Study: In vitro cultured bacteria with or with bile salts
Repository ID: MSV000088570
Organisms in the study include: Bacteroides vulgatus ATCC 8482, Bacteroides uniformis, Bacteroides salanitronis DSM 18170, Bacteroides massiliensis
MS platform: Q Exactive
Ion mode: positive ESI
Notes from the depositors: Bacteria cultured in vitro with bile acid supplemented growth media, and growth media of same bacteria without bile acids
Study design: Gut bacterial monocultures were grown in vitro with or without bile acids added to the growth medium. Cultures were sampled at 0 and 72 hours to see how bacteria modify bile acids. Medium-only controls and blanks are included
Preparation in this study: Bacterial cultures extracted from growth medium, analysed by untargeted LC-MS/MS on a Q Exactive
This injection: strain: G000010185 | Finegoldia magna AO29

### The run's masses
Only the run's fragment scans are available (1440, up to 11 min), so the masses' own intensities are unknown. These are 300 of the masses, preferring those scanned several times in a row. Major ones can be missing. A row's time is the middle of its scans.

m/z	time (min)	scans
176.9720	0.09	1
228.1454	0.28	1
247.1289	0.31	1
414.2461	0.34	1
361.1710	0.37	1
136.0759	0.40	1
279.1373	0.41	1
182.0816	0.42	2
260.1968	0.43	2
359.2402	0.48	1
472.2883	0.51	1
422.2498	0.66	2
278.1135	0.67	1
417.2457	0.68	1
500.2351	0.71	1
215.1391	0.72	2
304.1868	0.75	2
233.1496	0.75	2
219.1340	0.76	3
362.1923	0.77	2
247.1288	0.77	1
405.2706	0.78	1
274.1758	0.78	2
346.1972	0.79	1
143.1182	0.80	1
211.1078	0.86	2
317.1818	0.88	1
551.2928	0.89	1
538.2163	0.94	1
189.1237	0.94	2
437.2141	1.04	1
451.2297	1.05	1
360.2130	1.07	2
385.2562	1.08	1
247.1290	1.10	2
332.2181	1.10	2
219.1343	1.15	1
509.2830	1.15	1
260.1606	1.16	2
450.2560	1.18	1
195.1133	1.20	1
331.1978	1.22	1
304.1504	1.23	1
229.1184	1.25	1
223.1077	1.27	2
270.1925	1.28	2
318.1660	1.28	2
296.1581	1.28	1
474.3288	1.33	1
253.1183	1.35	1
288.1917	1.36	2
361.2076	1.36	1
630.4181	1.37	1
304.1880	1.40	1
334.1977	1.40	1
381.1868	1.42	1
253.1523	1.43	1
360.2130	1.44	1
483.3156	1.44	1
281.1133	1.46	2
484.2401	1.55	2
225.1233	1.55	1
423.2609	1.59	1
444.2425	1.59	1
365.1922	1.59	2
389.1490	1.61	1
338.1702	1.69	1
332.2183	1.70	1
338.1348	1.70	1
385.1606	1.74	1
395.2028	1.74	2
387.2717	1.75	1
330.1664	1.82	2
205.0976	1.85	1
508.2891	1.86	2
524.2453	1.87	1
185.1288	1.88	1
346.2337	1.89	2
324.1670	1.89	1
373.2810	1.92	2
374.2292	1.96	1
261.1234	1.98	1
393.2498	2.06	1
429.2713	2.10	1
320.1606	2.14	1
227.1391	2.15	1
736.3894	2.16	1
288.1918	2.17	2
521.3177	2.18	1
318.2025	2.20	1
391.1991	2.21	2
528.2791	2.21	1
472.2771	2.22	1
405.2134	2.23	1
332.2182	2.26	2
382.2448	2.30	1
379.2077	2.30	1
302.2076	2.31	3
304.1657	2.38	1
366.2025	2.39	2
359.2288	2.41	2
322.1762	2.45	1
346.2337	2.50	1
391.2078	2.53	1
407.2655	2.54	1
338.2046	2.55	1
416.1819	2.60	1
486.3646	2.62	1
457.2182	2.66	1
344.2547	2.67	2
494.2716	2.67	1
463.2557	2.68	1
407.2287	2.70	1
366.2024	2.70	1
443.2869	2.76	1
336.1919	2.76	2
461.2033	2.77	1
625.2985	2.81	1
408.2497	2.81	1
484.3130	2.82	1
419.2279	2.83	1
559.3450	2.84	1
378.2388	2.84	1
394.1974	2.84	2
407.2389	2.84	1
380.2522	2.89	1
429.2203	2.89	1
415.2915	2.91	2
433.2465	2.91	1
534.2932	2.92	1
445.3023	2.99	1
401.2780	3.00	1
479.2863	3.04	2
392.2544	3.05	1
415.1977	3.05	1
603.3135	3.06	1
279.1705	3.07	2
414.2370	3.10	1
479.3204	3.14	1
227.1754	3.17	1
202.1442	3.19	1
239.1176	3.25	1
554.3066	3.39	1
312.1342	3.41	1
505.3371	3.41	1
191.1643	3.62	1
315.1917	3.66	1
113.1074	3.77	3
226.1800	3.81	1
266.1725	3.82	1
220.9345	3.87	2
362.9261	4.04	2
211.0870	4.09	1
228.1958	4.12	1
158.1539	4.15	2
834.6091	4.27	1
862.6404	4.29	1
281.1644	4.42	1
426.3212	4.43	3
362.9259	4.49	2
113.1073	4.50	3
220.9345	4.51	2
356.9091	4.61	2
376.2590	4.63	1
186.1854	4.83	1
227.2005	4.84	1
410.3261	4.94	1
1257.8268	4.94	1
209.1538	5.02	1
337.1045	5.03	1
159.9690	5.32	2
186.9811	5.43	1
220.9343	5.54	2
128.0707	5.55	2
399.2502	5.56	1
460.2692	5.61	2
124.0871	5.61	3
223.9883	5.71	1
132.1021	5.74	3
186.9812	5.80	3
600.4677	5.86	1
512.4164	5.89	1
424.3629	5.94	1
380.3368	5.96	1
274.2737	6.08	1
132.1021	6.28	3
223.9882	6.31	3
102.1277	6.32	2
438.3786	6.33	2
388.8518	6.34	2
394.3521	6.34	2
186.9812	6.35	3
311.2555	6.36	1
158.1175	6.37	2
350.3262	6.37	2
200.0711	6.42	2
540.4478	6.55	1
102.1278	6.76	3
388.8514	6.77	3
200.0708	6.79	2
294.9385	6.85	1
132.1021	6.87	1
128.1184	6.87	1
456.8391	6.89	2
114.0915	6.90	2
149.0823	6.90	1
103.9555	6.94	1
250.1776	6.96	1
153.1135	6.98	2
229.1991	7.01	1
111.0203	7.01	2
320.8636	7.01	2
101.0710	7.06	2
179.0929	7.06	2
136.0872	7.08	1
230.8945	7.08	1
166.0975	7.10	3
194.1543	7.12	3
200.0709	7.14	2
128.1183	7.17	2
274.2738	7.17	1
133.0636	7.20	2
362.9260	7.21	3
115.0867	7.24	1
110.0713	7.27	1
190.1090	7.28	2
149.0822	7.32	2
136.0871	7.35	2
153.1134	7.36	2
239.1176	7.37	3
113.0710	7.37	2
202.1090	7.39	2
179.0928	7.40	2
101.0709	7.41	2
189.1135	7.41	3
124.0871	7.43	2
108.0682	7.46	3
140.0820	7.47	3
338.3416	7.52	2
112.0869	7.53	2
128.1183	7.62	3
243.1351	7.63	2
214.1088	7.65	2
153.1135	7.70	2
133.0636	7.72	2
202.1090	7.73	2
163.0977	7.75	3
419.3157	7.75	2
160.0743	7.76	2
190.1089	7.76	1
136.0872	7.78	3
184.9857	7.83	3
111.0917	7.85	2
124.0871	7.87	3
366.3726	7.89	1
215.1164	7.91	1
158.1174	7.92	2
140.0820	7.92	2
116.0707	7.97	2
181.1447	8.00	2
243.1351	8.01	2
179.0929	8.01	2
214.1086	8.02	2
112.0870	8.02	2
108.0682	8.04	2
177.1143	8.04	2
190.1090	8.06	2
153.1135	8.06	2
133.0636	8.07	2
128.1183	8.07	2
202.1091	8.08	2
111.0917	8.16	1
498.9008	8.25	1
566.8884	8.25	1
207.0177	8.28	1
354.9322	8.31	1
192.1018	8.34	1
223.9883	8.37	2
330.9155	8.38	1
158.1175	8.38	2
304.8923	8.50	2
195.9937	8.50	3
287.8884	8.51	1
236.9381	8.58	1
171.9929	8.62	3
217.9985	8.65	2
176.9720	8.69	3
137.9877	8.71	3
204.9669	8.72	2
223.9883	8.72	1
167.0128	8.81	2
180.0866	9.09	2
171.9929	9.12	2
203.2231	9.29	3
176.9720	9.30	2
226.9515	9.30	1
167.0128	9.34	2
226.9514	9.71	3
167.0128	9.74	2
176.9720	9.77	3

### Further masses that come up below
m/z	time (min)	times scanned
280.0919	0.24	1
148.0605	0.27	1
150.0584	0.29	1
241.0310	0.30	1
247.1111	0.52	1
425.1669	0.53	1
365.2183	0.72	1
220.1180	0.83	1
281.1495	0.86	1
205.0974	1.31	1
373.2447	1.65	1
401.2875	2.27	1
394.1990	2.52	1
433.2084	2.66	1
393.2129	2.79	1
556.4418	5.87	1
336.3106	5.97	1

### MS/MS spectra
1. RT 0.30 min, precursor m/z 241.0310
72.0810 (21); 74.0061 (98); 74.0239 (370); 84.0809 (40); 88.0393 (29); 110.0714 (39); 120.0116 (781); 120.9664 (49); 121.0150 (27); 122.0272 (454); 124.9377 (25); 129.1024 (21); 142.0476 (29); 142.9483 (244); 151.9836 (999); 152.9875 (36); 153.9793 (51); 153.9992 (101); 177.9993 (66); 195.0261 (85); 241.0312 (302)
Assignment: Putatively Cystine (C6H12N2O4S2, [M+H]+): NC(CSSCC(N)C(=O)O)C(=O)O No standard was run, so an isomer is possible.
Peak assignments: 241.0312: C6H13N2O4S2+ precursor; 195.0261: C5H11N2O2S2+; 177.9993: C5H8NO2S2+; 153.9992: C3H8NO2S2+; 151.9836: C3H6NO2S2+; 122.0272: C3H8NO2S+; 120.0116: C3H6NO2S+; 88.0393: C3H6NO2+; 74.0239: C2H4NO2+; 74.0061: C2H4NS+

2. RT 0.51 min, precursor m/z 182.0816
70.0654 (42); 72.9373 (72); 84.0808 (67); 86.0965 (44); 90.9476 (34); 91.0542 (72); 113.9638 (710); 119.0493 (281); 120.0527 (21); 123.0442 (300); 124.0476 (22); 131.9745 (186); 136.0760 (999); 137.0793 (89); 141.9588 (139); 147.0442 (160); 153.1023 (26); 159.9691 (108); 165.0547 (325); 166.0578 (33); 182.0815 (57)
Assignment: [M+H]+ of C9H11NO3: Tyrosine, NC(Cc1ccc(O)cc1)C(=O)O.
Chance of each structure for C9H11NO3 [M+H]+: Tyrosine, NC(Cc1ccc(O)cc1)C(=O)O (0.94); other (0.06)
Peak assignments: 182.0815: C9H12NO3+ precursor; 165.0547: C9H9O3+; 147.0442: C9H7O2+; 136.0760: C8H10NO+ tyrosine immonium; 123.0442: C7H7O2+; 119.0493: C8H7O+; 91.0542: C7H7+ benzyl/tropylium; 84.0808: C5H10N+; 70.0654: C4H8N+

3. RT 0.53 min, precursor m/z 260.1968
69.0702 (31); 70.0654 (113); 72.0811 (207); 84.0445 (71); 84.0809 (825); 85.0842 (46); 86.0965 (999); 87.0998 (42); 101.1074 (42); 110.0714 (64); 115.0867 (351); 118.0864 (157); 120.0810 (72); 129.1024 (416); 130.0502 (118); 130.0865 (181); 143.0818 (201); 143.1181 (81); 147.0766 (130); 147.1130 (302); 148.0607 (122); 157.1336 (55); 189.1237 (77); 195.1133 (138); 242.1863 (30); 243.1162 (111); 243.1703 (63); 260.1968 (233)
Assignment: Formula C12H25N3O3, ion [M+H]+. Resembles Lysyl-Isoleucine (CCC(C)C(NC(=O)C(N)CCCCN)C(=O)O) but not peak for peak; possibly an isomer. Could also be isoleucyl-lysine (CCC(C)C(N)C(=O)NC(CCCCN)C(=O)O).
Peak assignments: 260.1968: C12H26N3O3+ precursor; 243.1703: C12H23N2O3+; 242.1863: C12H24N3O2+; 147.1130: C6H15N2O2+; 147.0766: C5H11N2O3+; 143.1181: C7H15N2O+; 130.0865: C6H12NO2+; 130.0502: C5H8NO3+; 129.1024: C6H13N2O+; 118.0864: C5H12NO2+; 101.1074: C5H13N2+; 86.0965: C5H12N+; 84.0809: C5H10N+; 84.0445: C4H6NO+; 72.0811: C4H10N+; 70.0654: C4H8N+; 69.0702: C5H9+

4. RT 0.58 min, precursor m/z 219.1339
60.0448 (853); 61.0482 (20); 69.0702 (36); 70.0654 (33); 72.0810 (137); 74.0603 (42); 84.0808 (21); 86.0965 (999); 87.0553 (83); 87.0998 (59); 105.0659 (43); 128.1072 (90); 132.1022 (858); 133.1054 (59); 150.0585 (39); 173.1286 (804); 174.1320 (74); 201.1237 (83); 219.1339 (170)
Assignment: Putatively Serylleucine (C9H18N2O4, [M+H]+): CC(C)CC(NC(=O)C(N)CO)C(=O)O The isomer Ser-Ile (CCC(C)C(NC(=O)C(N)CO)C(=O)O) fits about as well.
Peak assignments: 219.1339: C9H19N2O4+ precursor; 201.1237: C9H17N2O3+; 173.1286: C8H17N2O2+; 132.1022: C6H14NO2+; 128.1072: C7H14NO+; 105.0659: C3H9N2O2+; 87.0553: C3H7N2O+; 86.0965: C5H12N+; 84.0808: C5H10N+; 74.0603: C3H8NO+; 72.0810: C4H10N+; 70.0654: C4H8N+; 69.0702: C5H9+; 60.0448: C2H6NO+

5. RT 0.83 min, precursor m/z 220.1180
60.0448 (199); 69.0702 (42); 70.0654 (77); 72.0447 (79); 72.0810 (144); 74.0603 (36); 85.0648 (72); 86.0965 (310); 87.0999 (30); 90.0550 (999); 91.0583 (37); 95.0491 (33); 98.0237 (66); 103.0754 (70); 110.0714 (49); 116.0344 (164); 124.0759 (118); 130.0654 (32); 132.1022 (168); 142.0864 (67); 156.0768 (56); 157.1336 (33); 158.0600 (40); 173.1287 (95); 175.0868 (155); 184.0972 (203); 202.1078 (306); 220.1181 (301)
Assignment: Tentative: pantothenic acid (C9H17NO5, [M+H]+), CC(C)(CO)C(O)C(=O)NCCC(=O)O, or a close isomer.
Peak assignments: 220.1181: C9H18NO5+ precursor; 202.1078: C9H16NO4+; 184.0972: C9H14NO3+; 142.0864: C7H12NO2+; 124.0759: C7H10NO+; 116.0344: C4H6NO3+; 103.0754: C5H11O2+; 98.0237: C4H4NO2+; 95.0491: C6H7O+; 90.0550: C3H8NO2+; 86.0965: C5H12N+; 85.0648: C5H9O+; 72.0447: C3H6NO+; 69.0702: C5H9+

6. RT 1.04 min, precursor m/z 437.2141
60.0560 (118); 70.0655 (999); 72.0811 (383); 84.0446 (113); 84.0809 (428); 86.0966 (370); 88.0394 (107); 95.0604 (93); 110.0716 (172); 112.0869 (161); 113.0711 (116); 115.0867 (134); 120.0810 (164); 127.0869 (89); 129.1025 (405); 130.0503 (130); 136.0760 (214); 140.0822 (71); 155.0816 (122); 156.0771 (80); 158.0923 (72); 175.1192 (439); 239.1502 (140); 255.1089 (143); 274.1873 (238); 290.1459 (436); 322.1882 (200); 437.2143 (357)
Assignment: Tentatively Asp-Arg-Phe, NC(N)=NCCCC(NC(=O)C(N)CC(=O)O)C(=O)NC(Cc1ccccc1)C(=O)O or a related isomer (C19H28N6O6, [M+H]+).
Peak assignments: 437.2143: C19H29N6O6+ precursor; 322.1882: C15H24N5O3+; 290.1459: C10H20N5O5+; 274.1873: C11H24N5O3+; 255.1089: C10H15N4O4+; 239.1502: C11H19N4O2+; 175.1192: C6H15N4O2+; 158.0923: C6H12N3O2+; 156.0771: C6H10N3O2+; 155.0816: C7H11N2O2+; 140.0822: C6H10N3O+; 136.0760: C8H10NO+; 130.0503: C5H8NO3+; 129.1025: C6H13N2O+; 127.0869: C6H11N2O+; 120.0810: C8H10N+; 115.0867: C5H11N2O+; 113.0711: C5H9N2O+; 112.0869: C5H10N3+; 110.0716: C5H8N3+; 95.0604: C5H7N2+; 88.0394: C3H6NO2+; 86.0966: C5H12N+; 84.0809: C5H10N+; 84.0446: C4H6NO+; 72.0811: C4H10N+; 70.0655: C4H8N+

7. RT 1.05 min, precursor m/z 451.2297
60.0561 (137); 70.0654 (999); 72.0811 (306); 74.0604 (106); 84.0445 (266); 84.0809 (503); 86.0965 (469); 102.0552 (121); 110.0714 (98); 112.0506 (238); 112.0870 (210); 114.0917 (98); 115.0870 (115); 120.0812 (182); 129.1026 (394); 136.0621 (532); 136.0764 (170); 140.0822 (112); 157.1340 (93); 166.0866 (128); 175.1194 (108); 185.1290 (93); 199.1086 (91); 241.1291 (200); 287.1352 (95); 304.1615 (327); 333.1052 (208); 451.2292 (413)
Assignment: Tentatively Arg-Glu-Phe, NC(N)=NCCCC(N)C(=O)NC(CCC(=O)O)C(=O)NC(Cc1ccccc1)C(=O)O or a related isomer (C20H30N6O6, [M+H]+).
Chance of each structure for C20H30N6O6 [M+H]+: Arg-Glu-Phe, NC(N)=NCCCC(N)C(=O)NC(CCC(=O)O)C(=O)NC(Cc1ccccc1)C(=O)O (0.32); other (0.68)
Peak assignments: 451.2292: C20H31N6O6+ precursor; 304.1615: C11H22N5O5+; 287.1352: C11H19N4O5+; 241.1291: C10H17N4O3+; 199.1086: C9H15N2O3+; 185.1290: C9H17N2O2+; 175.1194: C6H15N4O2+; 166.0866: C9H12NO2+; 157.1340: C8H17N2O+; 140.0822: C6H10N3O+; 136.0764: C8H10NO+; 136.0621: C5H6N5+; 129.1026: C6H13N2O+; 120.0812: C8H10N+; 115.0870: C5H11N2O+; 114.0917: C6H12NO+; 112.0870: C5H10N3+; 112.0506: C4H6N3O+; 110.0714: C5H8N3+; 102.0552: C4H8NO2+; 86.0965: C5H12N+; 84.0809: C5H10N+; 84.0445: C4H6NO+; 74.0604: C3H8NO+; 72.0811: C4H10N+; 70.0654: C4H8N+

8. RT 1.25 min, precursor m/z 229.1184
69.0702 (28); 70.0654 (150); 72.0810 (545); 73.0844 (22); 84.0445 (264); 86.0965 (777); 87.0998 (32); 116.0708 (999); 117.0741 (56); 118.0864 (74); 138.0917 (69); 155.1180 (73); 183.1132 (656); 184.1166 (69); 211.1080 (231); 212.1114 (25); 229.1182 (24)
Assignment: Tentative: Pyroglutamylvaline (C10H16N2O4, [M+H]+), CC(C)C(NC(=O)C1CCC(=O)N1)C(=O)O, or a close isomer.
Peak assignments: 229.1182: C10H17N2O4+ precursor; 211.1080: C10H15N2O3+; 183.1132: C9H15N2O2+; 155.1180: C8H15N2O+; 138.0917: C8H12NO+; 118.0864: C5H12NO2+; 116.0708: C5H10NO2+; 86.0965: C5H12N+; 84.0445: C4H6NO+; 72.0810: C4H10N+; 70.0654: C4H8N+; 69.0702: C5H9+

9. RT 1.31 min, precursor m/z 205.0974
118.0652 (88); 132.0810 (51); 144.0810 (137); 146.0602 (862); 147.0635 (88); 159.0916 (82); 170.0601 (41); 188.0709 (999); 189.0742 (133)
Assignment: [M+H]+, C11H12N2O2, NC(Cc1c[nH]c2ccccc12)C(=O)O, Tryptophan [level 2] Ambiguous: O=C(O)CNCc1c[nH]c2ccccc12 fits too.
Peak assignments: 188.0709: C11H10NO2+; 170.0601: C11H8NO+; 159.0916: C10H11N2+; 146.0602: C9H8NO+; 144.0810: C10H10N+; 132.0810: C9H10N+; 118.0652: C8H8N+

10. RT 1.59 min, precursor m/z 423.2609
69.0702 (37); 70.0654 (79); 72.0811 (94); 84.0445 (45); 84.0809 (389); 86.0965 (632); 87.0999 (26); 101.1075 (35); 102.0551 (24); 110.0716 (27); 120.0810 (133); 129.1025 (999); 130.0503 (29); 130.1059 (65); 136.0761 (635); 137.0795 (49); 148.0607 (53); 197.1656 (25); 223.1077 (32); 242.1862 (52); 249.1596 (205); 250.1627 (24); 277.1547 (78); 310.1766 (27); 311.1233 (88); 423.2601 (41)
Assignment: Tentatively Lys-Leu-Tyr, CC(C)CC(NC(=O)C(N)CCCCN)C(=O)NC(Cc1ccc(O)cc1)C(=O)O or a related isomer (C21H34N4O5, [M+H]+).
Chance of each structure for C21H34N4O5 [M+H]+: Lys-Leu-Tyr, CC(C)CC(NC(=O)C(N)CCCCN)C(=O)NC(Cc1ccc(O)cc1)C(=O)O (0.24); Lys-Ile-Tyr, CCC(C)C(NC(=O)C(N)CCCCN)C(=O)NC(Cc1ccc(O)cc1)C(=O)O (0.13); Leu-Lys-Tyr, CC(C)CC(N)C(=O)NC(CCCCN)C(=O)NC(Cc1ccc(O)cc1)C(=O)O (0.11); other (0.52)
Peak assignments: 423.2601: C21H35N4O5+ precursor; 277.1547: C15H21N2O3+; 249.1596: C14H21N2O2+; 242.1862: C12H24N3O2+; 148.0607: C5H10NO4+; 136.0761: C8H10NO+; 129.1025: C6H13N2O+; 120.0810: C8H10N+; 86.0965: C5H12N+; 84.0809: C5H10N+; 84.0445: C4H6NO+; 72.0811: C4H10N+; 70.0654: C4H8N+

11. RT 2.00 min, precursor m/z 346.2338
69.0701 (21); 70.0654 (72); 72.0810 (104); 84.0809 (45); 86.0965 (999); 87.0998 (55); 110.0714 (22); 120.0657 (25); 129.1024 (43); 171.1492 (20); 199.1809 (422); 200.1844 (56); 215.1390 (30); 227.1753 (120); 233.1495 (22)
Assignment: Tentatively Leu-Leu-Thr, CC(C)CC(N)C(=O)NC(CC(C)C)C(=O)NC(C(=O)O)C(C)O or a related isomer (C16H31N3O5, [M+H]+). Class: Polypeptides.
Peak assignments: 227.1753: C12H23N2O2+; 199.1809: C11H23N2O+; 129.1024: C6H13N2O+; 86.0965: C5H12N+; 84.0809: C5H10N+; 72.0810: C4H10N+; 70.0654: C4H8N+

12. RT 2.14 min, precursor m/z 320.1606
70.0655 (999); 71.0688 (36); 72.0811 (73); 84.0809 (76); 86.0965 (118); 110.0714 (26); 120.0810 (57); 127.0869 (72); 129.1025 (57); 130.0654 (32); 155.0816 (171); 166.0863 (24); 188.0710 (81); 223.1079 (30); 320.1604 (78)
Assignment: Tentatively Pro-Gly-Phe, O=C(CNC(=O)C1CCCN1)NC(Cc1ccccc1)C(=O)O or a related isomer (C16H21N3O4, [M+H]+).
Peak assignments: 320.1604: C16H22N3O4+ precursor; 188.0710: C11H10NO2+; 155.0816: C7H11N2O2+; 129.1025: C6H13N2O+; 127.0869: C6H11N2O+; 120.0810: C8H10N+; 86.0965: C5H12N+; 84.0809: C5H10N+; 72.0811: C4H10N+; 70.0655: C4H8N+

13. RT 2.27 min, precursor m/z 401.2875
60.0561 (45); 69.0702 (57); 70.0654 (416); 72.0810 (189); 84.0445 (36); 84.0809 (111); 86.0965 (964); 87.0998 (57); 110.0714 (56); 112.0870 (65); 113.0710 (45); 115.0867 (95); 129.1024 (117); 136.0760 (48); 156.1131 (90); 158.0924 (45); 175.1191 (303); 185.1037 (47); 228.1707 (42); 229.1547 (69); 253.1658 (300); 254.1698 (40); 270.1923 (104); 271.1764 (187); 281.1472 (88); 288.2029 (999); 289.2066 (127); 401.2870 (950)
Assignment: Tentatively Ile-Arg-Leu, CCC(C)C(N)C(=O)NC(CCCN=C(N)N)C(=O)NC(CC(C)C)C(=O)O or a related isomer (C18H36N6O4, [M+H]+). Class: Polypeptides.
Peak assignments: 401.2870: C18H37N6O4+ precursor; 288.2029: C12H26N5O3+; 271.1764: C12H23N4O3+; 270.1923: C12H24N5O2+; 253.1658: C12H21N4O2+; 229.1547: C11H21N2O3+; 228.1707: C11H22N3O2+; 185.1037: C7H13N4O2+; 175.1191: C6H15N4O2+; 158.0924: C6H12N3O2+; 156.1131: C7H14N3O+; 136.0760: C8H10NO+; 129.1024: C6H13N2O+; 115.0867: C5H11N2O+; 113.0710: C5H9N2O+; 112.0870: C5H10N3+; 110.0714: C5H8N3+; 86.0965: C5H12N+; 84.0809: C5H10N+; 72.0810: C4H10N+; 70.0654: C4H8N+; 69.0702: C5H9+

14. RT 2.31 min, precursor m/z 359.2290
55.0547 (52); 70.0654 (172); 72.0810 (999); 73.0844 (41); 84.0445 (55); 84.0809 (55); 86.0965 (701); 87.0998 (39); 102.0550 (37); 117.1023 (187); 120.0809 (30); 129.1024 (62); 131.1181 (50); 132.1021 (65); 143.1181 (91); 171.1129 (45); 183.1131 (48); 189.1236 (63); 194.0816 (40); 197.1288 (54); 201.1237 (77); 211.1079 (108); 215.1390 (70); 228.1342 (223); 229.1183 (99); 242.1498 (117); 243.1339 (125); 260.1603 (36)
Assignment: Tentatively Leu-Gln-Val, CC(C)CC(N)C(=O)NC(CCC(N)=O)C(=O)NC(C(=O)O)C(C)C or a related isomer (C16H30N4O5, [M+H]+).
Chance of each structure for C16H30N4O5 [M+H]+: Leu-Gln-Val, CC(C)CC(N)C(=O)NC(CCC(N)=O)C(=O)NC(C(=O)O)C(C)C (0.07); Val-Gln-Ile, CCC(C)C(NC(=O)C(CCC(N)=O)NC(=O)C(N)C(C)C)C(=O)O (0.05); Val-Gln-Leu, CC(C)CC(NC(=O)C(CCC(N)=O)NC(=O)C(N)C(C)C)C(=O)O (0.04); other (0.84)
Peak assignments: 243.1339: C11H19N2O4+; 242.1498: C11H20N3O3+; 229.1183: C10H17N2O4+; 228.1342: C10H18N3O3+; 215.1390: C10H19N2O3+; 211.1079: C10H15N2O3+; 201.1237: C9H17N2O3+; 197.1288: C10H17N2O2+; 189.1236: C8H17N2O3+; 183.1131: C9H15N2O2+; 171.1129: C8H15N2O2+; 143.1181: C7H15N2O+; 132.1021: C6H14NO2+; 131.1181: C6H15N2O+; 129.1024: C6H13N2O+; 117.1023: C5H13N2O+; 86.0965: C5H12N+; 84.0809: C5H10N+; 84.0445: C4H6NO+; 72.0810: C4H10N+; 70.0654: C4H8N+; 55.0547: C4H7+

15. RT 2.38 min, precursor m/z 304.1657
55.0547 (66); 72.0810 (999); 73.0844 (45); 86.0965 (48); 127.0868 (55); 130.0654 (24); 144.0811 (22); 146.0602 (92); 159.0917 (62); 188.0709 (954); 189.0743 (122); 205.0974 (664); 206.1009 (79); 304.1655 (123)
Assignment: C16H21N3O3, seen as [M+H]+. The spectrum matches Val-trp, C(=O)(O)C(Cc1c[nH]c2ccccc12)NC(=O)C(N)C(C)C (MSI level 2).
Peak assignments: 304.1655: C16H22N3O3+ precursor; 205.0974: C11H13N2O2+ from *NC(Cc1c[nH]c2ccccc12)C(=O)O; 188.0709: C11H10NO2+ from *C(Cc1c[nH]c2ccccc12)C(=O)O; 159.0917: C10H11N2+ tryptophan immonium; 146.0602: C9H8NO+; 144.0811: C10H10N+; 130.0654: C9H8N+ indolylmethyl (quinolinium); 127.0868: C6H11N2O+; 86.0965: C5H12N+; 72.0810: C4H10N+ valine immonium; 55.0547: C4H7+

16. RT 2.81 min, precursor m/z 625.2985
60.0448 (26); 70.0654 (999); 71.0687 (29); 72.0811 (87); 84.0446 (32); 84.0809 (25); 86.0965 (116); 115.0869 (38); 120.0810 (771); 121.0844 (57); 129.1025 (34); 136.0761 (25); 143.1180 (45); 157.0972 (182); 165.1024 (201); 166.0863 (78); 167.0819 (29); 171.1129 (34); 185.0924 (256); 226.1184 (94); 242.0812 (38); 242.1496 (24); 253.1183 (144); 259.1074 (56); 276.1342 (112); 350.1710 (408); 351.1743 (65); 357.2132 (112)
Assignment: Tentatively NC(=O)CCC(NC(=O)C(N)Cc1ccccc1)C(=O)N1CCCC1C(=O)NC(CO)C(=O)NC(Cc1ccccc1)C(=O)O or a related isomer (C31H40N6O8, [M+H]+).
Peak assignments: 357.2132: C16H29N4O5+; 350.1710: C17H24N3O5+; 276.1342: C14H18N3O3+; 259.1074: C14H15N2O3+; 253.1183: C12H17N2O4+; 226.1184: C10H16N3O3+; 185.0924: C8H13N2O3+; 166.0863: C9H12NO2+; 165.1024: C9H13N2O+; 157.0972: C7H13N2O2+; 143.1180: C7H15N2O+; 120.0810: C8H10N+; 86.0965: C5H12N+; 72.0811: C4H10N+; 70.0654: C4H8N+

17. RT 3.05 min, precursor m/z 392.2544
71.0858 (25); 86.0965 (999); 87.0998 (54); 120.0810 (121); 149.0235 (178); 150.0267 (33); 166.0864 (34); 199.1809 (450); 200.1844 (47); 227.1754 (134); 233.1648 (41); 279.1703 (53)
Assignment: Tentatively Leu-Leu-Phe, CC(C)CC(N)C(=O)NC(CC(C)C)C(=O)NC(Cc1ccccc1)C(=O)O or a related isomer (C21H33N3O4, [M+H]+). Class: Polypeptides.
Chance of each structure for C21H33N3O4 [M+H]+: Leu-Leu-Phe, CC(C)CC(N)C(=O)NC(CC(C)C)C(=O)NC(Cc1ccccc1)C(=O)O (0.23); Leu-Ile-Phe, CCC(C)C(NC(=O)C(N)CC(C)C)C(=O)NC(Cc1ccccc1)C(=O)O (0.10); Ile-Leu-Phe, CCC(C)C(N)C(=O)NC(CC(C)C)C(=O)NC(Cc1ccccc1)C(=O)O (0.06); Ile-Ile-Phe, CCC(C)C(N)C(=O)NC(C(=O)NC(Cc1ccccc1)C(=O)O)C(C)CC (0.06); other (0.55)
Peak assignments: 279.1703: C15H23N2O3+; 233.1648: C14H21N2O+; 227.1754: C12H23N2O2+; 199.1809: C11H23N2O+; 149.0235: C8H5O3+; 120.0810: C8H10N+; 86.0965: C5H12N+

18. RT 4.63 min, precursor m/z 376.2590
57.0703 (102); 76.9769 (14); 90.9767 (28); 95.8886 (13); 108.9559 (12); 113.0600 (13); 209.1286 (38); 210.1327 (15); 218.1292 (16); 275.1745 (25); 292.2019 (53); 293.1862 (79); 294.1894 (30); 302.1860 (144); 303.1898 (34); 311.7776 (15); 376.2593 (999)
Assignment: Likely CC(C)(C)C(=O)Nc1cc(NC(=O)C(C)(C)C)cc(NC(=O)C(C)(C)C)c1 (C21H33N3O3, [M+H]+).
Chance of each structure for C21H33N3O3 [M+H]+: CC(C)(C)C(=O)Nc1cc(NC(=O)C(C)(C)C)cc(NC(=O)C(C)(C)C)c1 (0.74); other (0.26)
Peak assignments: 376.2593: C21H34N3O3+ precursor; 302.1860: C17H24N3O2+; 293.1862: C16H25N2O3+; 292.2019: C16H26N3O2+ from *Nc1cc(NC(=O)C(C)(C)C)cc(NC(=O)C(C)(C)C)c1; 218.1292: C12H16N3O+; 209.1286: C11H17N2O2+; 113.0600: C6H9O2+; 57.0703: C4H9+ from *C(C)(C)C

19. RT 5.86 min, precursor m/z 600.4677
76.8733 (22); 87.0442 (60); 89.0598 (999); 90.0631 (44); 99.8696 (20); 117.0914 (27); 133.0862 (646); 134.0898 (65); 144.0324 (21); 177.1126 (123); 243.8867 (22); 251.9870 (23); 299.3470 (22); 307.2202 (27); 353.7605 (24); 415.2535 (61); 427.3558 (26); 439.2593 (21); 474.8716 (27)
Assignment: [M+NH4]+ of C30H62O10; probably Polidocanol, CCCCCCCCCCCCOCCOCCOCCOCCOCCOCCOCCOCCOCCO or a near isomer.
Peak assignments: 415.2535: C18H39O10+; 177.1126: C8H17O4+; 133.0862: C6H13O3+; 89.0598: C4H9O2+; 87.0442: C4H7O2+

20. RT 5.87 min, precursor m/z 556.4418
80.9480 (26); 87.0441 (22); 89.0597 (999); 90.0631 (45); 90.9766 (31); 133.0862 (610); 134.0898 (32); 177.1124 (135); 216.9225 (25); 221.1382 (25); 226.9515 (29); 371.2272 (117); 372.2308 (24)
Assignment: [M+NH4]+ of C28H58O9; probably Octaethylene glycol monododecyl ether, CCCCCCCCCCCCOCCOCCOCCOCCOCCOCCOCCOCCO or a near isomer.
Peak assignments: 371.2272: C16H35O9+; 177.1124: C8H17O4+; 133.0862: C6H13O3+; 89.0597: C4H9O2+

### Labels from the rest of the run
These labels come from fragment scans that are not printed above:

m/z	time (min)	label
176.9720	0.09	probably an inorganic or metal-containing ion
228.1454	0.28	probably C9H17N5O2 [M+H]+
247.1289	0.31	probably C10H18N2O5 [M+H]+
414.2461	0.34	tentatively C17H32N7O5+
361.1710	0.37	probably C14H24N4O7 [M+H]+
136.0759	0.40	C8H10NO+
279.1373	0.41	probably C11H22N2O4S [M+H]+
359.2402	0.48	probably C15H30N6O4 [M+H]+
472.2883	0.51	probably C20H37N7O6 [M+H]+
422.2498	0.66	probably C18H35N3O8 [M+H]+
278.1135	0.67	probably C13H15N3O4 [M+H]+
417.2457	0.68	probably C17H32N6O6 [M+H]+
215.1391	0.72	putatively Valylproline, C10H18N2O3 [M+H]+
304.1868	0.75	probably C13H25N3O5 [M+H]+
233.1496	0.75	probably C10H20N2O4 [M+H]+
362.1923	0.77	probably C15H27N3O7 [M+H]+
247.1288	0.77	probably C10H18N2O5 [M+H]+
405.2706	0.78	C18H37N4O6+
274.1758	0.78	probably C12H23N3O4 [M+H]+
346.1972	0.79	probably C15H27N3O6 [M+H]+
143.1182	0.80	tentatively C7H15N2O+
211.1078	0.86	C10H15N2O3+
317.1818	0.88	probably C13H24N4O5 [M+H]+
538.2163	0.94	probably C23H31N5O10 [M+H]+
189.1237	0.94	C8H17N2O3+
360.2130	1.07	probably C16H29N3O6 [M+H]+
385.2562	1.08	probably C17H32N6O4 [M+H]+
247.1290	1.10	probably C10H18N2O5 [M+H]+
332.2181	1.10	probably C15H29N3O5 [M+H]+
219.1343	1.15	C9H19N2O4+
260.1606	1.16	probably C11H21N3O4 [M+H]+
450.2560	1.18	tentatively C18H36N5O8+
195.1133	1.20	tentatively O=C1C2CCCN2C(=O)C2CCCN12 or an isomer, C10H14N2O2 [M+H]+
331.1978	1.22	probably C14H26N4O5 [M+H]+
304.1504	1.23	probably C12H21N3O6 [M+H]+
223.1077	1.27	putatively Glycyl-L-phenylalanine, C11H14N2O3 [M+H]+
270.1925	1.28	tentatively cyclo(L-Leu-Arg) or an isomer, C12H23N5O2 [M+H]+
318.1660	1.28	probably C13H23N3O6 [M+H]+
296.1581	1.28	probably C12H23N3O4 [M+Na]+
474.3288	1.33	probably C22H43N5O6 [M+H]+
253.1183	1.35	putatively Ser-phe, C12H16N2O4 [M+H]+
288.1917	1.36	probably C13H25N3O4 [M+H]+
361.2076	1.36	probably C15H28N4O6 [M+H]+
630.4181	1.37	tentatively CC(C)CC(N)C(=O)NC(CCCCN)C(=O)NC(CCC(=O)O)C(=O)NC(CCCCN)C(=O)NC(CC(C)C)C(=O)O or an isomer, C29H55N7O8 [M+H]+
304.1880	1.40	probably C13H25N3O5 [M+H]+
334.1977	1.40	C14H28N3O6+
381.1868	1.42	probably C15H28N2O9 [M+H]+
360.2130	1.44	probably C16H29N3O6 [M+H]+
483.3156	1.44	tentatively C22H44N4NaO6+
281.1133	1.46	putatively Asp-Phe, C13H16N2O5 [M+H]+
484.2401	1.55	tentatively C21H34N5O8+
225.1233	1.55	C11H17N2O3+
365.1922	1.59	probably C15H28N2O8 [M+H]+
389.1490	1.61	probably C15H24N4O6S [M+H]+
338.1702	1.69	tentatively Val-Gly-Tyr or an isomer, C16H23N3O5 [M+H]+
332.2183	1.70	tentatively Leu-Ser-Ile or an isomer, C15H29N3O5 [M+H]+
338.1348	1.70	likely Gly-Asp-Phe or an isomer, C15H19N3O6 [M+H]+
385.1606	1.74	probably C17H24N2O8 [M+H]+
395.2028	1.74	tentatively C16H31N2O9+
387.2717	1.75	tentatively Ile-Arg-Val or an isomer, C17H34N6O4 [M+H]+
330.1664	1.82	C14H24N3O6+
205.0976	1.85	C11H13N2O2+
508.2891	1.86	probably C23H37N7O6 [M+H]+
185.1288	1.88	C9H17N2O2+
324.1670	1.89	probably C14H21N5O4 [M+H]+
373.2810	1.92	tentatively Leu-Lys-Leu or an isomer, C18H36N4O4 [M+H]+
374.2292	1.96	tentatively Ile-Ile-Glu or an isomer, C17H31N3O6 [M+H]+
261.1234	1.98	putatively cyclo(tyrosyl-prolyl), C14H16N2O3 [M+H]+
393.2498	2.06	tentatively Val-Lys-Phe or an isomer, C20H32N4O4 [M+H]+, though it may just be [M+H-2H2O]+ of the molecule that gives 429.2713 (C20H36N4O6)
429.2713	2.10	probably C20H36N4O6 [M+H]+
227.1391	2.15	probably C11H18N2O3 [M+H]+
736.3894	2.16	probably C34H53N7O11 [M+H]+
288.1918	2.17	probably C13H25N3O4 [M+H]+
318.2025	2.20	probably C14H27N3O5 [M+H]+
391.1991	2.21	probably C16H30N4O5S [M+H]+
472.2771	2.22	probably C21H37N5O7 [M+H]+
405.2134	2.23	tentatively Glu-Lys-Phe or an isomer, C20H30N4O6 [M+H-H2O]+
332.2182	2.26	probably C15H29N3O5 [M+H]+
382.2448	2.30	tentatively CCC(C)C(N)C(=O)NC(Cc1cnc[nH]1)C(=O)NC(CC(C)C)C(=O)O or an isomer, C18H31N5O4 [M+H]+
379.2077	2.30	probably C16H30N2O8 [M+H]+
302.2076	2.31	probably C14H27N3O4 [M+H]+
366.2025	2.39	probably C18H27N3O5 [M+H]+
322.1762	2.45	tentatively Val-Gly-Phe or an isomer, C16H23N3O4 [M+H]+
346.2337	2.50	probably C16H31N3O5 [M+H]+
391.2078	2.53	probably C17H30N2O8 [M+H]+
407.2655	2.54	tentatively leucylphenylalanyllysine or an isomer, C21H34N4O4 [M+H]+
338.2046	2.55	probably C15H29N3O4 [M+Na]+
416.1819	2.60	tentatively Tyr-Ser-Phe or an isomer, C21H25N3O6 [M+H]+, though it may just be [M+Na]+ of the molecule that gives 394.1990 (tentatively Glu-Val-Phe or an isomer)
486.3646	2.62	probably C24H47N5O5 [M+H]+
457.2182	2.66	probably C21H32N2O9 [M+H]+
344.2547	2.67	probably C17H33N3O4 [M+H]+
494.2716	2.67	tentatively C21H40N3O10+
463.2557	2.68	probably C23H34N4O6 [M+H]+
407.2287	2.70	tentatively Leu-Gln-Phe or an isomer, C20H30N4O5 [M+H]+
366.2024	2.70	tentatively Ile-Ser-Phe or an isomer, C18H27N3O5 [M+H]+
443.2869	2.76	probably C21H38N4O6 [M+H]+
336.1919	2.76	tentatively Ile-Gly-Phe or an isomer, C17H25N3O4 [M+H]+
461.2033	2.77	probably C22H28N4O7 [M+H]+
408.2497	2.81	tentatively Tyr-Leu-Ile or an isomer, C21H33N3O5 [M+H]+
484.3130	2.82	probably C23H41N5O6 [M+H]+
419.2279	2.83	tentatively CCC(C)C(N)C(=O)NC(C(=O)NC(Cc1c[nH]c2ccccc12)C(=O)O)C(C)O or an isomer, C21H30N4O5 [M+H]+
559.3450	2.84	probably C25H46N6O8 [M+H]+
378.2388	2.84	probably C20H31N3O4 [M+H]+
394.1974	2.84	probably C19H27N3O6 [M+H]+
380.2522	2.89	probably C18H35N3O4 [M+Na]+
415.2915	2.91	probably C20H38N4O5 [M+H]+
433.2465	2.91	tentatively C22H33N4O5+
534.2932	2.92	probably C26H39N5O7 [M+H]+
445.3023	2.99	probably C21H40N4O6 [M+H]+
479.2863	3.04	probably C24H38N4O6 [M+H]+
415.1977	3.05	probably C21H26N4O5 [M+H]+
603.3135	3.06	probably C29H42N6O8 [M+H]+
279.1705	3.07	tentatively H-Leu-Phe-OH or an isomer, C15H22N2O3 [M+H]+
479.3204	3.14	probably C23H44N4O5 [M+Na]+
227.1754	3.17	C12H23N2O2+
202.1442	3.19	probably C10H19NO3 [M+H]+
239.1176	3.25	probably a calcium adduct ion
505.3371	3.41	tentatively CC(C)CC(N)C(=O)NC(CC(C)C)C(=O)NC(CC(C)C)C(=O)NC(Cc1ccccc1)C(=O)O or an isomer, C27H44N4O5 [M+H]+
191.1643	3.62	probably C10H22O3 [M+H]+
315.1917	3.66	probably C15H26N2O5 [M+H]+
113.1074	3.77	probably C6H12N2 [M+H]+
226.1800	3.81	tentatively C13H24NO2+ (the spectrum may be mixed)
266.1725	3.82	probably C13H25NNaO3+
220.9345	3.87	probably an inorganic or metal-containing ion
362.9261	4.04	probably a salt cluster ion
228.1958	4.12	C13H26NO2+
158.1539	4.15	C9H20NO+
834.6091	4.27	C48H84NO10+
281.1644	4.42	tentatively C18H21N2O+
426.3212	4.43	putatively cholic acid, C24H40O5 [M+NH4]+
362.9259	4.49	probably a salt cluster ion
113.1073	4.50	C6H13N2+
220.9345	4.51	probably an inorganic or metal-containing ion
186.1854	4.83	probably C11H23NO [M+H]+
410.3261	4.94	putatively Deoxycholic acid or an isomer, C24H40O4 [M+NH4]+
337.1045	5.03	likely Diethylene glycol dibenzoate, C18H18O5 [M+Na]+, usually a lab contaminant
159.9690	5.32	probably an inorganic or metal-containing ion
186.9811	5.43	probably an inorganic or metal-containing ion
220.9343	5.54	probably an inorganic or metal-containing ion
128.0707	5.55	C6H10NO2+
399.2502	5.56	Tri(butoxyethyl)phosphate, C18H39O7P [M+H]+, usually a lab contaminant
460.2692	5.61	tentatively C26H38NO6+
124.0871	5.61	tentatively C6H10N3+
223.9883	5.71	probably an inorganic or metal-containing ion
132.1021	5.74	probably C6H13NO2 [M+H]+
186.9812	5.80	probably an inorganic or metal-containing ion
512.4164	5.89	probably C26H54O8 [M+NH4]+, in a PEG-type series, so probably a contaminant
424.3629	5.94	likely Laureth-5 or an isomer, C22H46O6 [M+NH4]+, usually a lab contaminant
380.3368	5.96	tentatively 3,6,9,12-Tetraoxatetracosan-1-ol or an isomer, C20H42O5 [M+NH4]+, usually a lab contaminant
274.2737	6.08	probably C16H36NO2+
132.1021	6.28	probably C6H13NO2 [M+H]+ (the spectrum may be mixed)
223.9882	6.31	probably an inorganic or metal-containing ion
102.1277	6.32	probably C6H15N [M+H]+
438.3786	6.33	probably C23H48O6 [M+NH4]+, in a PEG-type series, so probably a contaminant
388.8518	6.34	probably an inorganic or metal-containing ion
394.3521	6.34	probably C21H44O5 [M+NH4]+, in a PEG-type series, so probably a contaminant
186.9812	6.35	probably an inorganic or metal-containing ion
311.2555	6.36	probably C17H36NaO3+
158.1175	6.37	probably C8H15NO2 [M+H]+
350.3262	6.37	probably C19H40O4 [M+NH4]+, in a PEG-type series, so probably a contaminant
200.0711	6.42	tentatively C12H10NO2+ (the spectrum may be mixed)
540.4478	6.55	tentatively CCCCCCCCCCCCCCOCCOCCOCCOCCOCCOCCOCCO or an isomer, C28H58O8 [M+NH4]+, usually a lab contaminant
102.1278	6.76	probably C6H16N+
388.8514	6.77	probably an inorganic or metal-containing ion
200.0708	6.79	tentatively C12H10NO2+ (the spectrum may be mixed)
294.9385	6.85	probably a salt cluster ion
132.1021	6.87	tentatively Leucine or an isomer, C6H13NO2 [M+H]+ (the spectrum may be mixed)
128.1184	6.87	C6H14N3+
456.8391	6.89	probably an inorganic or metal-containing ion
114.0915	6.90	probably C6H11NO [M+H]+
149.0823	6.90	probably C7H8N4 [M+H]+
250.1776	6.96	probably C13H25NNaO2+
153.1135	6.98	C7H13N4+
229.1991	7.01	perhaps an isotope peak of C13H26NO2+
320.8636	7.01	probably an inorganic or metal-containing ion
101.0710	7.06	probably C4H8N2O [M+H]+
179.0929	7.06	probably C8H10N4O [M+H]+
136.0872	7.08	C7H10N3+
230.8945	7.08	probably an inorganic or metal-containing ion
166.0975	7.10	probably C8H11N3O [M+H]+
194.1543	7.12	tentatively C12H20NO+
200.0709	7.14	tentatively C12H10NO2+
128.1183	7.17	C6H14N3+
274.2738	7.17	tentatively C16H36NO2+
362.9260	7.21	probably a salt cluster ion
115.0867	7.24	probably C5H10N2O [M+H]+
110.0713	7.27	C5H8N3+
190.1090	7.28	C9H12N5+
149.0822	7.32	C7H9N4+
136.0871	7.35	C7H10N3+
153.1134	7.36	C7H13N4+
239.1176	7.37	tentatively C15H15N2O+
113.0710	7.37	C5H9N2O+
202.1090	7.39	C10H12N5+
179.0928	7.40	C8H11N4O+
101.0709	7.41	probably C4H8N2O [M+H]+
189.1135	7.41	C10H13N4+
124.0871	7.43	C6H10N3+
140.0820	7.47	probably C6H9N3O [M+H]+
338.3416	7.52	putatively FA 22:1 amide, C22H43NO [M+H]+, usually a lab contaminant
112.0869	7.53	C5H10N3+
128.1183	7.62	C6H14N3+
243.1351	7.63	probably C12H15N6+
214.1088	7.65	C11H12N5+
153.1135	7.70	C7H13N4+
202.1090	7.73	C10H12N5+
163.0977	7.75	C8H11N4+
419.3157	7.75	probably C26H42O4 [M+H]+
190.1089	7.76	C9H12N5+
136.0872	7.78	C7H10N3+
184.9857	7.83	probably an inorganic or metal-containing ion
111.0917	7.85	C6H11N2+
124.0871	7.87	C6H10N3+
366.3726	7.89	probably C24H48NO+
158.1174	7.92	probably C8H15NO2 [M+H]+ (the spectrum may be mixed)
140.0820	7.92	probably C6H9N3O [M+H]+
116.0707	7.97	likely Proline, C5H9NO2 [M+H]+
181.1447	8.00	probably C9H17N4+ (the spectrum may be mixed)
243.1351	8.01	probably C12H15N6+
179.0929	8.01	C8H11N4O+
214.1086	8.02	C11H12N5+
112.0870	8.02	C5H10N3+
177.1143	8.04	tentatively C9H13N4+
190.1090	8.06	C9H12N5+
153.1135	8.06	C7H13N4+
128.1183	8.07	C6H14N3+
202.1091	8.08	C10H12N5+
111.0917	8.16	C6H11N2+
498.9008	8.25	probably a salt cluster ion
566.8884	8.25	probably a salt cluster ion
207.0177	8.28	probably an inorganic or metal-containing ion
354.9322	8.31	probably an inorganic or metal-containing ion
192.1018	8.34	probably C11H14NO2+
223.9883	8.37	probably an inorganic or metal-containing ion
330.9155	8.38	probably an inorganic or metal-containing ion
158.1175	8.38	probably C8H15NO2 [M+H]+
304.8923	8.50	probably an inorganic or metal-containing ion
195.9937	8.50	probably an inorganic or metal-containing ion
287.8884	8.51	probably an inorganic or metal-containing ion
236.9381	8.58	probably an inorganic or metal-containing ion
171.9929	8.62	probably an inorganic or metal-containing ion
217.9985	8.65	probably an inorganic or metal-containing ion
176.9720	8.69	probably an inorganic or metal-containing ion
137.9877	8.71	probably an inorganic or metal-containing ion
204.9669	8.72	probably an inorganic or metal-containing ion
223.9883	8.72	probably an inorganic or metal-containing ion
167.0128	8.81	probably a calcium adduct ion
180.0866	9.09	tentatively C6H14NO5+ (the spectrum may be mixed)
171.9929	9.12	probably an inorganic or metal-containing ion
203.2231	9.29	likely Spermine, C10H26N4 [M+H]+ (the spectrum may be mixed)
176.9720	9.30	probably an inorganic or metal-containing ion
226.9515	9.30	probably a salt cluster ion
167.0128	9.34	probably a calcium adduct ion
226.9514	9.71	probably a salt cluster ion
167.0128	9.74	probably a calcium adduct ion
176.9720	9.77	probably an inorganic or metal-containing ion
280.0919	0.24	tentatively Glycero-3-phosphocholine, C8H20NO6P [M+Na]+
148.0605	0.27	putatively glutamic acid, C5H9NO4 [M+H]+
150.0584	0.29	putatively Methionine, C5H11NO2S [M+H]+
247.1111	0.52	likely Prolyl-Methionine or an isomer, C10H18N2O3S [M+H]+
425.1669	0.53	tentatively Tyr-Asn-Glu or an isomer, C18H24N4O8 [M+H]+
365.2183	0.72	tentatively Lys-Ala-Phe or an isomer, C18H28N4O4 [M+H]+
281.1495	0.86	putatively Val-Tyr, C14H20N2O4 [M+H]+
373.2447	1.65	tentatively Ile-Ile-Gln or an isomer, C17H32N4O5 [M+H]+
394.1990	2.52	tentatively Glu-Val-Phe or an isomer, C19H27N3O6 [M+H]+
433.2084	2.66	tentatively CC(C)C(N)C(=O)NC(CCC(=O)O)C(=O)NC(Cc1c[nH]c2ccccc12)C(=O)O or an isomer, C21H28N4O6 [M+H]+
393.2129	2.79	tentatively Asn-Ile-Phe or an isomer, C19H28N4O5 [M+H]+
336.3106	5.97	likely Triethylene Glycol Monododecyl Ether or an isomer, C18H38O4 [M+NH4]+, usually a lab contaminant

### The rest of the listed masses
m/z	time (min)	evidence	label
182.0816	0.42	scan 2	Tyrosine, C9H11NO3 [M+H]+
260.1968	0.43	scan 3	tentatively Lysyl-Isoleucine or an isomer, C12H25N3O3 [M+H]+
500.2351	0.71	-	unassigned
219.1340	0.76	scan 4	putatively Serylleucine or an isomer, C9H18N2O4 [M+H]+
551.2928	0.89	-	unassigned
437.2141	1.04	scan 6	tentatively Asp-Arg-Phe or an isomer, C19H28N6O6 [M+H]+
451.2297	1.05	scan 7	tentatively Arg-Glu-Phe or an isomer, C20H30N6O6 [M+H]+
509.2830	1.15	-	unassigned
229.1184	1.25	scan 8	tentatively Pyroglutamylvaline or an isomer, C10H16N2O4 [M+H]+
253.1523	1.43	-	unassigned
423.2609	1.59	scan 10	tentatively Lys-Leu-Tyr or an isomer, C21H34N4O5 [M+H]+
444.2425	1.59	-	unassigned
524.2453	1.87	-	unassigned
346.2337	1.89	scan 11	tentatively Leu-Leu-Thr or an isomer, C16H31N3O5 [M+H]+
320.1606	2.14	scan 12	tentatively Pro-Gly-Phe or an isomer, C16H21N3O4 [M+H]+
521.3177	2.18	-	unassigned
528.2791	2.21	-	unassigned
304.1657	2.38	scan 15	putatively Val-trp, C16H21N3O3 [M+H]+
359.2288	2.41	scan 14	tentatively Leu-Gln-Val or an isomer, C16H30N4O5 [M+H]+
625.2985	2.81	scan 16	tentatively NC(=O)CCC(NC(=O)C(N)Cc1ccccc1)C(=O)N1CCCC1C(=O)NC(CO)C(=O)NC(Cc1ccccc1)C(=O)O or an isomer, C31H40N6O8 [M+H]+
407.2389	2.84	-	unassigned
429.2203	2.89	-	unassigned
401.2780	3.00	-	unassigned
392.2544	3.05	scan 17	tentatively Leu-Leu-Phe or an isomer, C21H33N3O4 [M+H]+
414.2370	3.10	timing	probably [M+Na]+ of the molecule that gives 392.2544 (tentatively Leu-Leu-Phe or an isomer)
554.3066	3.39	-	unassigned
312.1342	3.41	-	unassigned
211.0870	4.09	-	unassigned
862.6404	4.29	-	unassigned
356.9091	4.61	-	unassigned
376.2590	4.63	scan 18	likely CC(C)(C)C(=O)Nc1cc(NC(=O)C(C)(C)C)cc(NC(=O)C(C)(C)C)c1, C21H33N3O3 [M+H]+, usually a lab contaminant
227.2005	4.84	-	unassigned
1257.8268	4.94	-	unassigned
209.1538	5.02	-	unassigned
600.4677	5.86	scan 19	likely Polidocanol or an isomer, C30H62O10 [M+NH4]+, usually a lab contaminant
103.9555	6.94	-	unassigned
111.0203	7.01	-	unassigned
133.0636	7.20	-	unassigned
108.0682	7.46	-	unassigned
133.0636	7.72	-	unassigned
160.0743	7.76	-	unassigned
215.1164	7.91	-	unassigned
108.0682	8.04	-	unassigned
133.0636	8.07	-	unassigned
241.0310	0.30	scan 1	putatively Cystine, C6H12N2O4S2 [M+H]+
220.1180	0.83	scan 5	tentatively pantothenic acid or an isomer, C9H17NO5 [M+H]+
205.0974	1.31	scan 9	putatively Tryptophan or an isomer, C11H12N2O2 [M+H]+
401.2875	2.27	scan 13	tentatively Ile-Arg-Leu or an isomer, C18H36N6O4 [M+H]+
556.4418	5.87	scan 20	likely Octaethylene glycol monododecyl ether or an isomer, C28H58O9 [M+NH4]+, usually a lab contaminant

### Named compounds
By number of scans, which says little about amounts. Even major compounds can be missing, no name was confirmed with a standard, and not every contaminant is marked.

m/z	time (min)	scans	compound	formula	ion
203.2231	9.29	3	likely Spermine (the spectrum may be mixed)	C10H26N4	[M+H]+
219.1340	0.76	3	putatively Serylleucine or an isomer	C9H18N2O4	[M+H]+
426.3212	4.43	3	putatively cholic acid	C24H40O5	[M+NH4]+
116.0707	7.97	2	likely Proline	C5H9NO2	[M+H]+
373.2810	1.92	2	tentatively Leu-Lys-Leu or an isomer	C18H36N4O4	[M+H]+
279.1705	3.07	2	tentatively H-Leu-Phe-OH or an isomer	C15H22N2O3	[M+H]+
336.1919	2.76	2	tentatively Ile-Gly-Phe or an isomer	C17H25N3O4	[M+H]+
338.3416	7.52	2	putatively FA 22:1 amide, usually a lab contaminant	C22H43NO	[M+H]+
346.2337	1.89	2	tentatively Leu-Leu-Thr or an isomer	C16H31N3O5	[M+H]+
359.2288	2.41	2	tentatively Leu-Gln-Val or an isomer	C16H30N4O5	[M+H]+
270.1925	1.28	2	tentatively cyclo(L-Leu-Arg) or an isomer	C12H23N5O2	[M+H]+
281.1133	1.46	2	putatively Asp-Phe	C13H16N2O5	[M+H]+
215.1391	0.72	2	putatively Valylproline	C10H18N2O3	[M+H]+
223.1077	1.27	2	putatively Glycyl-L-phenylalanine	C11H14N2O3	[M+H]+
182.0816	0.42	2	Tyrosine	C9H11NO3	[M+H]+
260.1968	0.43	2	tentatively Lysyl-Isoleucine or an isomer	C12H25N3O3	[M+H]+
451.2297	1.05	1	tentatively Arg-Glu-Phe or an isomer	C20H30N6O6	[M+H]+
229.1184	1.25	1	tentatively Pyroglutamylvaline or an isomer	C10H16N2O4	[M+H]+
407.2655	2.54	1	tentatively leucylphenylalanyllysine or an isomer	C21H34N4O4	[M+H]+
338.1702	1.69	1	tentatively Val-Gly-Tyr or an isomer	C16H23N3O5	[M+H]+
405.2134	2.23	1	tentatively Glu-Lys-Phe or an isomer	C20H30N4O6	[M+H-H2O]+
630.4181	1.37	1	tentatively CC(C)CC(N)C(=O)NC(CCCCN)C(=O)NC(CCC(=O)O)C(=O)NC(CCCCN)C(=O)NC(CC(C)C)C(=O)O or an isomer	C29H55N7O8	[M+H]+
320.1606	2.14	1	tentatively Pro-Gly-Phe or an isomer	C16H21N3O4	[M+H]+
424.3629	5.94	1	likely Laureth-5 or an isomer, usually a lab contaminant	C22H46O6	[M+NH4]+
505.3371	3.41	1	tentatively CC(C)CC(N)C(=O)NC(CC(C)C)C(=O)NC(CC(C)C)C(=O)NC(Cc1ccccc1)C(=O)O or an isomer	C27H44N4O5	[M+H]+
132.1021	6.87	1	tentatively Leucine or an isomer (the spectrum may be mixed)	C6H13NO2	[M+H]+
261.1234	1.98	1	putatively cyclo(tyrosyl-prolyl)	C14H16N2O3	[M+H]+
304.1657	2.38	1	putatively Val-trp	C16H21N3O3	[M+H]+
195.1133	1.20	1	tentatively O=C1C2CCCN2C(=O)C2CCCN12 or an isomer	C10H14N2O2	[M+H]+
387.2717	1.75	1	tentatively Ile-Arg-Val or an isomer	C17H34N6O4	[M+H]+
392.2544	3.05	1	tentatively Leu-Leu-Phe or an isomer	C21H33N3O4	[M+H]+
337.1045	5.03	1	likely Diethylene glycol dibenzoate, usually a lab contaminant	C18H18O5	[M+Na]+
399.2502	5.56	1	Tri(butoxyethyl)phosphate, usually a lab contaminant	C18H39O7P	[M+H]+
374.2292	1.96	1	tentatively Ile-Ile-Glu or an isomer	C17H31N3O6	[M+H]+
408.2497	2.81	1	tentatively Tyr-Leu-Ile or an isomer	C21H33N3O5	[M+H]+
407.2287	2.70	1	tentatively Leu-Gln-Phe or an isomer	C20H30N4O5	[M+H]+
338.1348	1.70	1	likely Gly-Asp-Phe or an isomer	C15H19N3O6	[M+H]+
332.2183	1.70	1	tentatively Leu-Ser-Ile or an isomer	C15H29N3O5	[M+H]+
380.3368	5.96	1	tentatively 3,6,9,12-Tetraoxatetracosan-1-ol or an isomer, usually a lab contaminant	C20H42O5	[M+NH4]+
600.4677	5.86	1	likely Polidocanol or an isomer, usually a lab contaminant	C30H62O10	[M+NH4]+
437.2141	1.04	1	tentatively Asp-Arg-Phe or an isomer	C19H28N6O6	[M+H]+
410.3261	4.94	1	putatively Deoxycholic acid or an isomer	C24H40O4	[M+NH4]+
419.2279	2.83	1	tentatively CCC(C)C(N)C(=O)NC(C(=O)NC(Cc1c[nH]c2ccccc12)C(=O)O)C(C)O or an isomer	C21H30N4O5	[M+H]+
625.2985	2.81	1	tentatively NC(=O)CCC(NC(=O)C(N)Cc1ccccc1)C(=O)N1CCCC1C(=O)NC(CO)C(=O)NC(Cc1ccccc1)C(=O)O or an isomer	C31H40N6O8	[M+H]+
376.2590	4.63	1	likely CC(C)(C)C(=O)Nc1cc(NC(=O)C(C)(C)C)cc(NC(=O)C(C)(C)C)c1, usually a lab contaminant	C21H33N3O3	[M+H]+
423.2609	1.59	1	tentatively Lys-Leu-Tyr or an isomer	C21H34N4O5	[M+H]+
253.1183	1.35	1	putatively Ser-phe	C12H16N2O4	[M+H]+
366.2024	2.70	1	tentatively Ile-Ser-Phe or an isomer	C18H27N3O5	[M+H]+
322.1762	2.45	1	tentatively Val-Gly-Phe or an isomer	C16H23N3O4	[M+H]+
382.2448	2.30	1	tentatively CCC(C)C(N)C(=O)NC(Cc1cnc[nH]1)C(=O)NC(CC(C)C)C(=O)O or an isomer	C18H31N5O4	[M+H]+
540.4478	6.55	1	tentatively CCCCCCCCCCCCCCOCCOCCOCCOCCOCCOCCOCCO or an isomer, usually a lab contaminant	C28H58O8	[M+NH4]+
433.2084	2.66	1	tentatively CC(C)C(N)C(=O)NC(CCC(=O)O)C(=O)NC(Cc1c[nH]c2ccccc12)C(=O)O or an isomer	C21H28N4O6	[M+H]+
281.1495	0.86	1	putatively Val-Tyr	C14H20N2O4	[M+H]+
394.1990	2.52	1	tentatively Glu-Val-Phe or an isomer	C19H27N3O6	[M+H]+
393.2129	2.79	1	tentatively Asn-Ile-Phe or an isomer	C19H28N4O5	[M+H]+
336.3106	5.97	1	likely Triethylene Glycol Monododecyl Ether or an isomer, usually a lab contaminant	C18H38O4	[M+NH4]+
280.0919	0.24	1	tentatively Glycero-3-phosphocholine	C8H20NO6P	[M+Na]+
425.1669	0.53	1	tentatively Tyr-Asn-Glu or an isomer	C18H24N4O8	[M+H]+
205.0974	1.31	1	putatively Tryptophan or an isomer	C11H12N2O2	[M+H]+
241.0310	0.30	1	putatively Cystine	C6H12N2O4S2	[M+H]+
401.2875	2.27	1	tentatively Ile-Arg-Leu or an isomer	C18H36N6O4	[M+H]+
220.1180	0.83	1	tentatively pantothenic acid or an isomer	C9H17NO5	[M+H]+
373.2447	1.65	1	tentatively Ile-Ile-Gln or an isomer	C17H32N4O5	[M+H]+
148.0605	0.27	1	putatively glutamic acid	C5H9NO4	[M+H]+
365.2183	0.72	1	tentatively Lys-Ala-Phe or an isomer	C18H28N4O4	[M+H]+
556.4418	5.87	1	likely Octaethylene glycol monododecyl ether or an isomer, usually a lab contaminant	C28H58O9	[M+NH4]+
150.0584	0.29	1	putatively Methionine	C5H11NO2S	[M+H]+
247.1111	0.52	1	likely Prolyl-Methionine or an isomer	C10H18N2O3S	[M+H]+